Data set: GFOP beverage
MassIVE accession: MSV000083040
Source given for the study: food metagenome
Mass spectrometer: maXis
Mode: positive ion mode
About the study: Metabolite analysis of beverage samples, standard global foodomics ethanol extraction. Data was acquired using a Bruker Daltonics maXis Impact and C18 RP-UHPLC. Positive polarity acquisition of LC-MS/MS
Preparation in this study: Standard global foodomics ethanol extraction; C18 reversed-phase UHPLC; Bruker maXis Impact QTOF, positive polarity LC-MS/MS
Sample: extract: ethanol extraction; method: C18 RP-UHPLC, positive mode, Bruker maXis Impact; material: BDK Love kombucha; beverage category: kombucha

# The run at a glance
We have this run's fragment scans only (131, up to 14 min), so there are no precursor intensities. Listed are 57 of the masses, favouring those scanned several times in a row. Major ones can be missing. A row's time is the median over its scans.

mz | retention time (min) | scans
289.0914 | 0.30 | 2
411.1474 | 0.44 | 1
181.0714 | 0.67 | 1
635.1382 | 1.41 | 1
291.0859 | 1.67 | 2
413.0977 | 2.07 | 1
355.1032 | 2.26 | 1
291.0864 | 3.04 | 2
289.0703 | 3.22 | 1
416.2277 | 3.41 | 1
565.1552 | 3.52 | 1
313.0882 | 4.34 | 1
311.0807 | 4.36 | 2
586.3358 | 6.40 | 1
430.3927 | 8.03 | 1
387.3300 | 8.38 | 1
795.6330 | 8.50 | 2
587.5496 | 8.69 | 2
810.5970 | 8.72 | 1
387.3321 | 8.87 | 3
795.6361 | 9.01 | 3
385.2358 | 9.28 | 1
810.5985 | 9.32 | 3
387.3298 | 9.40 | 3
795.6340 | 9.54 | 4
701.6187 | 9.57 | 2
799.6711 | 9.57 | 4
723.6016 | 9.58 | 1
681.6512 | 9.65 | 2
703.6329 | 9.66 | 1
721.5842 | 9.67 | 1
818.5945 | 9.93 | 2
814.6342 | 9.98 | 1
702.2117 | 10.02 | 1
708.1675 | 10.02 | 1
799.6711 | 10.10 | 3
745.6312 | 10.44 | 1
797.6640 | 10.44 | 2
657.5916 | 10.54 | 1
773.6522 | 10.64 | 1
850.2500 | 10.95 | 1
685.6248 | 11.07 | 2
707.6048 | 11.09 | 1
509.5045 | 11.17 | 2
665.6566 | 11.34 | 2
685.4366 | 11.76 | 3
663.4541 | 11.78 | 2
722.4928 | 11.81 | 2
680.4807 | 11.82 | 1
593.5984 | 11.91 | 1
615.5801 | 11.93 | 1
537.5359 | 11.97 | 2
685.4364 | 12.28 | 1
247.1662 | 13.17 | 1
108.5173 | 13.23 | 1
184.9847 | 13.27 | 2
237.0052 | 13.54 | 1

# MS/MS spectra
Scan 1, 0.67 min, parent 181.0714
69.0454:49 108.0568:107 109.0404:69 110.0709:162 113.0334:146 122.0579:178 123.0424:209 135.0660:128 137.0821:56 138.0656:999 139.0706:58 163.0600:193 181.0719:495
Putatively Theobromine (C7H8N4O2, [M+H]+): Cn1cnc2c1c(=O)[nH]c(=O)n2C.
Assigned peaks:
- m/z 69.0454 C3H5N2+
- m/z 109.0404 C5H5N2O+ loss of C2H4N2O
- m/z 110.0709 C5H8N3+ loss of C2HNO2
- m/z 113.0334 C4H5N2O2+ loss of C3H4N2
- m/z 122.0579 C5H6N4+•
- m/z 123.0424 C5H5N3O+•
- m/z 135.0660 C6H7N4+ loss of CH2O2
- m/z 137.0821 C6H9N4+ loss of CO2
- m/z 138.0656 C6H8N3O+ loss of HNCO
- m/z 181.0719 precursor

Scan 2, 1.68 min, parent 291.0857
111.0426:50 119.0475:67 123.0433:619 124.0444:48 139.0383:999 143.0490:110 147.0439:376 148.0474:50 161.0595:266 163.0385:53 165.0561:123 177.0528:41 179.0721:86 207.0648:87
epicatechin, C15H14O6, [M+H]+, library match (level 2). SMILES c1cc(C2Oc3cc(O)cc(O)c3CC2O)cc(O)c1O Alternative with the same formula: 3`,4,4`,5,7-Pentahydroxyflavan (Oc1cc(O)c2c(c1)OC(c1ccc(O)c(O)c1)CC2O).
Assigned peaks:
- m/z 123.0433 C7H7O2+
- m/z 139.0383 C7H7O3+
- m/z 143.0490 C10H7O+
- m/z 147.0439 C9H7O2+
- m/z 161.0595 C10H9O2+
- m/z 163.0385 C9H7O3+
- m/z 207.0648 C11H11O4+ loss of C4H4O2

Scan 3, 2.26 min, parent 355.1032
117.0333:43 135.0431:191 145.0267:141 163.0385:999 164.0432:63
[M+H]+ of Chlorogenic Acid (C16H18O9); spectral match. O=C(C=Cc1ccc(O)c(O)c1)OC1CC(O)(C(=O)O)CC(O)C1O Ambiguous: Cryptochlorogenic acid (O=C(C=Cc1ccc(O)c(O)c1)OC1C(O)CC(O)(C(=O)O)CC1O) fits too.
Assigned peaks:
- m/z 117.0333 C8H5O+
- m/z 135.0431 C8H7O2+
- m/z 163.0385 C9H7O3+

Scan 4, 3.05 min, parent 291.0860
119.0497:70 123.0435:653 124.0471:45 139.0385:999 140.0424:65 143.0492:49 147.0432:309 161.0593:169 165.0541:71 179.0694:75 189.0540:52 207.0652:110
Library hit: epicatechin; C15H14O6; [M+H]+; Oc1cc(O)c2c(c1)OC(c1ccc(O)c(O)c1)C(O)C2. The spectrum does not separate it from 3`,4,4`,5,7-Pentahydroxyflavan (Oc1cc(O)c2c(c1)OC(c1ccc(O)c(O)c1)CC2O).
Assigned peaks:
- m/z 119.0497 C8H7O+
- m/z 123.0435 C7H7O2+
- m/z 139.0385 C7H7O3+
- m/z 143.0492 C10H7O+
- m/z 147.0432 C9H7O2+
- m/z 161.0593 C10H9O2+
- m/z 165.0541 C9H9O3+
- m/z 179.0694 C10H11O3+
- m/z 189.0540 C11H9O3+
- m/z 207.0652 C11H11O4+ loss of C4H4O2

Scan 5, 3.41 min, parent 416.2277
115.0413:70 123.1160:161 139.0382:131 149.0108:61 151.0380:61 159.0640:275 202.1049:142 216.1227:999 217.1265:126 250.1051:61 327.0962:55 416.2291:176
Likely formula C20H33NO8 ([M+H]+, ion C20H34NO8+).
Ranked candidates for C20H33NO8 [M+H]+:
- 0.17 COC(=O)CCC(=O)OCCN1C(C)(C)CC(OC(=O)CCC(=O)O)CC1(C)C (in silico)
- 0.83 something else
Assigned peaks:
- m/z 123.1160 C9H15+
- m/z 139.0382 C7H7O3+
- m/z 151.0380 C8H7O3+
- m/z 216.1227 C10H18NO4+
- m/z 416.2291 precursor

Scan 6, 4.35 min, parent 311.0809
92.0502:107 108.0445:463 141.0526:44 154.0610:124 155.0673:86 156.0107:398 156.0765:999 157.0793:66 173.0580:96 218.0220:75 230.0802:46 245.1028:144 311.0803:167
Likely Sulfadimethoxine, COc1cc(NS(=O)(=O)c2ccc(N)cc2)nc(OC)n1 (C12H14N4O4S, [M+H]+). Likely class: Benzene and substituted derivatives.
Ranked candidates for C12H14N4O4S [M+H]+:
- 0.79 Sulfadimethoxine, COc1cc(NS(=O)(=O)c2ccc(N)cc2)nc(OC)n1
- 0.09 sulphamoprine, COc1cc(OC)nc(NS(=O)(=O)c2ccc(N)cc2)n1
- 0.05 Sulfadoxine, COc1ncnc(NS(=O)(=O)c2ccc(N)cc2)c1OC
- 0.07 something else
Assigned peaks:
- m/z 92.0502 C6H6N+ from *c1ccc(N)cc1
- m/z 108.0445 C6H6NO+
- m/z 154.0610 C6H8N3O2+ from *Nc1cc(OC)nc(OC)n1
- m/z 156.0107 C6H6NO2S+ from *S(=O)(=O)c1ccc(N)cc1
- m/z 156.0765 C6H10N3O2+ from *Nc1cc(OC)nc(OC)n1
- m/z 218.0220 C6H8N3O4S+ from *S(=O)(=O)Nc1cc(OC)nc(OC)n1
- m/z 245.1028 C12H13N4O2+ loss of H2O2S
- m/z 311.0803 precursor

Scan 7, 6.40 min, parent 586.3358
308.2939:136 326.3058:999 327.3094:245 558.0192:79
Tentatively the lipid PI-Cer 20:0;O2 (C26H52NO11P, [M+H]+).
Assigned peaks:
- m/z 308.2939 C20H38NO+
- m/z 326.3058 C20H40NO2+

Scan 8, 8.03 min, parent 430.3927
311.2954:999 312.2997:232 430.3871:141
Tentatively bis(2-hydroxyethyl)-methyl-(2-octadecanoyloxyethyl)azanium, CCCCCCCCCCCCCCCCCC(=O)OCC[N+](C)(CCO)CCO or a related isomer (C25H52NO4, [M]+).
Assigned peaks:
- m/z 311.2954 C20H39O2+
- m/z 430.3871 precursor

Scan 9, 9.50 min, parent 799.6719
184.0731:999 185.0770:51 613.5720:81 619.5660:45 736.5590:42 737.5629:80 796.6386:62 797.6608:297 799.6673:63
Lipid SM 41:2;O2 (C46H91N2O6P, [M+H]+); chains and positions are not fixed.
Assigned peaks:
- m/z 184.0731 C5H15NO4P+
- m/z 613.5720 C38H78O3P+

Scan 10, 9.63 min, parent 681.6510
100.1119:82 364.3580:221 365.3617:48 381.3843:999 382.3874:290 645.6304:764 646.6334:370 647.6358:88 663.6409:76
Tentatively CCCCCCC(O)CCCCCCCCCCC(=O)NCCCCCCNC(=O)CCCCCCCCCCC(O)CCCCCC or a related isomer (C42H84N2O4, [M+H]+). Likely class: Fatty Acyls.
Assigned peaks:
- m/z 100.1119 C6H14N+
- m/z 364.3580 C24H46NO+
- m/z 381.3843 C24H49N2O+
- m/z 645.6304 C42H81N2O2+ loss of 2 H2O
- m/z 663.6409 C42H83N2O3+ loss of H2O

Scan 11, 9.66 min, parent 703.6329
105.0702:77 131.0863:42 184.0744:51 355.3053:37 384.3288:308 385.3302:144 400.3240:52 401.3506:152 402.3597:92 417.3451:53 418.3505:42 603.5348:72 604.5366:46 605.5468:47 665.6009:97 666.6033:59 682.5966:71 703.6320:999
Appears at about the same time as scan 10, and together they fit one molecule, C42H84N2O4, as [M+H]+ there and [M+Na]+ here. Without that clue: Tentatively CCCCCCCCC=CCCCCCCCC(=O)OCC(CN1CCN(C)CC1)OC(=O)CCCCCCCC=CCCCCCCCC or a related isomer (C44H82N2O4, [M+H]+). A better scan would help confirm this.
Assigned peaks:
- m/z 105.0702 C8H9+
- m/z 131.0863 C10H11+
- m/z 384.3288 C26H42NO+
- m/z 402.3597 C23H48NO4+
- m/z 417.3451 C26H45N2O2+
- m/z 603.5348 C39H71O4+
- m/z 605.5468 C39H73O4+ loss of C5H10N2
- m/z 666.6033 C44H78N2O2+•
- m/z 703.6320 precursor

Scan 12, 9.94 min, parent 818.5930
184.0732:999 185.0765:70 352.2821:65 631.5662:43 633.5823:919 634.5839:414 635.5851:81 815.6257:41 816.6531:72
Level 3: PS 38:1 | C44H84NO10P | [M+H]+. Sum composition; the individual chains are not resolved.
Assigned peaks:
- m/z 352.2821 C21H38NO3+
- m/z 631.5662 C41H75O4+
- m/z 633.5823 C41H77O4+

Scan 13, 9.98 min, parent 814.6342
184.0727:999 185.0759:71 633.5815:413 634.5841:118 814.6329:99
Likely formula C46H88NO8P ([M+H]+, ion C46H89NO8P+). Likely class: Glycerophospholipids.
Assigned peaks:
- m/z 184.0727 C5H15NO4P+
- m/z 633.5815 C41H77O4+
- m/z 814.6329 precursor

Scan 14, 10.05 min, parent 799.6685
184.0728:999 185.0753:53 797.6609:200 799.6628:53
Level 3: SM 41:2;O2 | C46H91N2O6P | [M+H]+.
Assigned peaks:
- m/z 184.0728 C5H15NO4P+

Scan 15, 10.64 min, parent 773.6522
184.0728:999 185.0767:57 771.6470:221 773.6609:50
SM 39:1;O2, C44H89N2O6P, [M+H]+; sphingomyelin by its class-specific fragments.
Assigned peaks:
- m/z 184.0728 C5H15NO4P+
- m/z 773.6609 precursor

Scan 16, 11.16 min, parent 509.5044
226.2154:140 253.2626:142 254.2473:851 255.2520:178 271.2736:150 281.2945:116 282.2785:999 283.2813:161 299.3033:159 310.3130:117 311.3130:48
Tentatively N-[2-(tetradecanoylamino)ethyl]hexadecanamide, CCCCCCCCCCCCCCCC(=O)NCCNC(=O)CCCCCCCCCCCCC or a related isomer (C32H64N2O2, [M+H]+).
Assigned peaks:
- m/z 226.2154 C14H28NO+
- m/z 253.2626 C16H33N2+
- m/z 254.2473 C16H32NO+
- m/z 271.2736 C16H35N2O+
- m/z 281.2945 C18H37N2+
- m/z 282.2785 C18H36NO+

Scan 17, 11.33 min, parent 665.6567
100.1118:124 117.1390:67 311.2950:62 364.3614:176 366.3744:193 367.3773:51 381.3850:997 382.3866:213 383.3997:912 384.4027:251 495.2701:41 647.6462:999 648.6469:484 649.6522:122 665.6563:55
Likely formula C42H84N2O3 ([M+H]+, ion C42H85N2O3+).
Ranked candidates for C42H84N2O3 [M+H]+:
- 0.19 CCCCCCCCCCCCCCCCCC(=O)NCCCCCCNC(=O)CCCCCCCCCCC(O)CCCCCC (in silico)
- 0.81 something else
Assigned peaks:
- m/z 100.1118 C6H14N+
- m/z 117.1390 C6H17N2+
- m/z 311.2950 C20H39O2+
- m/z 366.3744 C24H48NO+
- m/z 381.3850 C24H49N2O+
- m/z 383.3997 C24H51N2O+
- m/z 647.6462 C42H83N2O2+ loss of H2O
- m/z 665.6563 precursor

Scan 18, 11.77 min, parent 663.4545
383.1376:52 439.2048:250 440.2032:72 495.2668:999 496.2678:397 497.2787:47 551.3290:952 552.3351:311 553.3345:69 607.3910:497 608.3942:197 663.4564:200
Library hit: Tris(2,4-di-tert-butylphenyl)phosphate; C42H63O4P; [M+H]+; CC(C)(C)c1ccc(OP(=O)(Oc2ccc(C(C)(C)C)cc2C(C)(C)C)Oc2ccc(C(C)(C)C)cc2C(C)(C)C)c(C(C)(C)C)c1.
Assigned peaks:
- m/z 439.2048 C26H32O4P+
- m/z 495.2668 C30H40O4P+
- m/z 497.2787 C30H42O4P+
- m/z 551.3290 C34H48O4P+
- m/z 607.3910 C38H56O4P+ loss of C4H8
- m/z 663.4564 precursor

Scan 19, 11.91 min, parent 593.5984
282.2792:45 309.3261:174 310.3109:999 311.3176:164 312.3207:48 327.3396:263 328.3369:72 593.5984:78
Likely CCCCCCCCCCCCCCCCCC(=O)NCCNC(=O)CCCCCCCCCCCCCCCCC or a close isomer (C38H76N2O2, [M+H]+).
Assigned peaks:
- m/z 282.2792 C18H36NO+
- m/z 309.3261 C20H41N2+
- m/z 310.3109 C20H40NO+
- m/z 593.5984 precursor

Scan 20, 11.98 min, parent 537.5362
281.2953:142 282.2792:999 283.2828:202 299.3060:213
Tentatively N-[2-(hexadecanoylamino)ethyl]hexadecanamide, CCCCCCCCCCCCCCCC(=O)NCCNC(=O)CCCCCCCCCCCCCCC or a related isomer (C34H68N2O2, [M+H]+).
Assigned peaks:
- m/z 281.2953 C18H37N2+
- m/z 282.2792 C18H36NO+
- m/z 299.3060 C18H39N2O+

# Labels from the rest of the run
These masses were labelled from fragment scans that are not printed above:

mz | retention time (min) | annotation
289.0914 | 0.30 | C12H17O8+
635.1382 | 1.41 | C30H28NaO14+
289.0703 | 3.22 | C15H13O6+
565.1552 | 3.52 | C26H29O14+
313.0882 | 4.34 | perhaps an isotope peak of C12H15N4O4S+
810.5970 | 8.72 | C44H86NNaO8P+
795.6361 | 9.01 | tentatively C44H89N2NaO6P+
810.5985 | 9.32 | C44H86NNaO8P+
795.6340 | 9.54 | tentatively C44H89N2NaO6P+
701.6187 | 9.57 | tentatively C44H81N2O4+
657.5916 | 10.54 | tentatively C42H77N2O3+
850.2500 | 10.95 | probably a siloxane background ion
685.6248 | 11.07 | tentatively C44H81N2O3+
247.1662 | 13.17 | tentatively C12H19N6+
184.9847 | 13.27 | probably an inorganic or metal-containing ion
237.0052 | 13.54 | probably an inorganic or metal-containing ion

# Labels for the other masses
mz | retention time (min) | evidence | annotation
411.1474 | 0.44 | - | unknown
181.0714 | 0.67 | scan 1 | putatively Theobromine, C7H8N4O2 [M+H]+
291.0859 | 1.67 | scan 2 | putatively epicatechin or an isomer, C15H14O6 [M+H]+
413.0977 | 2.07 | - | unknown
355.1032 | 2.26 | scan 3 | putatively Chlorogenic Acid or an isomer, C16H18O9 [M+H]+
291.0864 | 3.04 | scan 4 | putatively epicatechin or an isomer, C15H14O6 [M+H]+
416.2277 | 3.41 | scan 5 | probably C20H33NO8 [M+H]+
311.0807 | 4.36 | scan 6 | likely Sulfadimethoxine, C12H14N4O4S [M+H]+, often an added standard
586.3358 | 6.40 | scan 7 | tentatively PI-Cer 20:0;O2, C26H52NO11P [M+H]+
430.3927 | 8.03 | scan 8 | tentatively bis(2-hydroxyethyl)-methyl-(2-octadecanoyloxyethyl)azanium or an isomer, C25H52NO4 [M]+, usually a lab contaminant
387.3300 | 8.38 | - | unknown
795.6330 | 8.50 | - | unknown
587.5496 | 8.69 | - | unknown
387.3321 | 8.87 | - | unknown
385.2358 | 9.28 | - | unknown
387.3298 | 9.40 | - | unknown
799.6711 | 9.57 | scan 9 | SM 41:2;O2, C46H91N2O6P [M+H]+
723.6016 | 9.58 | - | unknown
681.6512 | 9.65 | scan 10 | tentatively CCCCCCC(O)CCCCCCCCCCC(=O)NCCCCCCNC(=O)CCCCCCCCCCC(O)CCCCCC or an isomer, C42H84N2O4 [M+H]+, usually a lab contaminant
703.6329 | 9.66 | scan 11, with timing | tentatively CCCCCCCCC=CCCCCCCCC(=O)OCC(CN1CCN(C)CC1)OC(=O)CCCCCCCC=CCCCCCCCC or an isomer, C44H82N2O4 [M+H]+, though it may just be [M+Na]+ of the molecule that gives 681.6512 (C42H84N2O4), usually a lab contaminant
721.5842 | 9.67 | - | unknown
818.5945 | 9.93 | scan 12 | PS 38:1, C44H84NO10P [M+H]+
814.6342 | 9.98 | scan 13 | probably C46H88NO8P [M+H]+
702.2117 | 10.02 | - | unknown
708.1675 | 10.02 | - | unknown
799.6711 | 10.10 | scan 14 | SM 41:2;O2, C46H91N2O6P [M+H]+
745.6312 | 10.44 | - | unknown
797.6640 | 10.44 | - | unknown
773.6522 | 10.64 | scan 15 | SM 39:1;O2, C44H89N2O6P [M+H]+
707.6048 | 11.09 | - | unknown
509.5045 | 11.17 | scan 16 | tentatively N-[2-(tetradecanoylamino)ethyl]hexadecanamide or an isomer, C32H64N2O2 [M+H]+, usually a lab contaminant
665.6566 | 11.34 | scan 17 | probably C42H84N2O3 [M+H]+
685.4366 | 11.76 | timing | probably [M+Na]+ of the molecule that gives 663.4541 (putatively Tris(2,4-di-tert-butylphenyl)phosphate), usually a lab contaminant
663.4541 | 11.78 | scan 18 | putatively Tris(2,4-di-tert-butylphenyl)phosphate, C42H63O4P [M+H]+, usually a lab contaminant
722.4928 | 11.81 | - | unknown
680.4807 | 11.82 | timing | probably [M+NH4]+ of the molecule that gives 663.4541 (putatively Tris(2,4-di-tert-butylphenyl)phosphate), usually a lab contaminant
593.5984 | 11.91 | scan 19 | likely CCCCCCCCCCCCCCCCCC(=O)NCCNC(=O)CCCCCCCCCCCCCCCCC or an isomer, C38H76N2O2 [M+H]+, usually a lab contaminant
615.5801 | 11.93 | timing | probably [M+Na]+ of the molecule that gives 593.5984 (C38H76N2O2), usually a lab contaminant
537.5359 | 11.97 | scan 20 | tentatively N-[2-(hexadecanoylamino)ethyl]hexadecanamide or an isomer, C34H68N2O2 [M+H]+, usually a lab contaminant
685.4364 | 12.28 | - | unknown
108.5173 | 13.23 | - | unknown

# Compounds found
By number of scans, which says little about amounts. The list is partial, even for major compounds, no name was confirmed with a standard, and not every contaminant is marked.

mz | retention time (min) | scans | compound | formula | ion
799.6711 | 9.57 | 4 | SM 41:2;O2 | C46H91N2O6P | [M+H]+
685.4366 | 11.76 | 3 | putatively Tris(2,4-di-tert-butylphenyl)phosphate, usually a lab contaminant | C42H63O4P | probably [M+Na]+
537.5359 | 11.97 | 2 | tentatively N-[2-(hexadecanoylamino)ethyl]hexadecanamide or an isomer, usually a lab contaminant | C34H68N2O2 | [M+H]+
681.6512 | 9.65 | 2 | tentatively CCCCCCC(O)CCCCCCCCCCC(=O)NCCCCCCNC(=O)CCCCCCCCCCC(O)CCCCCC or an isomer, usually a lab contaminant | C42H84N2O4 | [M+H]+
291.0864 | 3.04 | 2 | putatively epicatechin or an isomer | C15H14O6 | [M+H]+
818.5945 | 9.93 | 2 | PS 38:1 | C44H84NO10P | [M+H]+
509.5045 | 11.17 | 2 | tentatively N-[2-(tetradecanoylamino)ethyl]hexadecanamide or an isomer, usually a lab contaminant | C32H64N2O2 | [M+H]+
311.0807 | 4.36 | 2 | likely Sulfadimethoxine, often an added standard | C12H14N4O4S | [M+H]+
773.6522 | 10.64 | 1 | SM 39:1;O2 | C44H89N2O6P | [M+H]+
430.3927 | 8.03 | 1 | tentatively bis(2-hydroxyethyl)-methyl-(2-octadecanoyloxyethyl)azanium or an isomer, usually a lab contaminant | C25H52NO4 | [M]+
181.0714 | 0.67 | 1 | putatively Theobromine | C7H8N4O2 | [M+H]+
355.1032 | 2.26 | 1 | putatively Chlorogenic Acid or an isomer | C16H18O9 | [M+H]+
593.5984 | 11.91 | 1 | likely CCCCCCCCCCCCCCCCCC(=O)NCCNC(=O)CCCCCCCCCCCCCCCCC or an isomer, usually a lab contaminant | C38H76N2O2 | [M+H]+
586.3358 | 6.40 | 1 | tentatively PI-Cer 20:0;O2 | C26H52NO11P | [M+H]+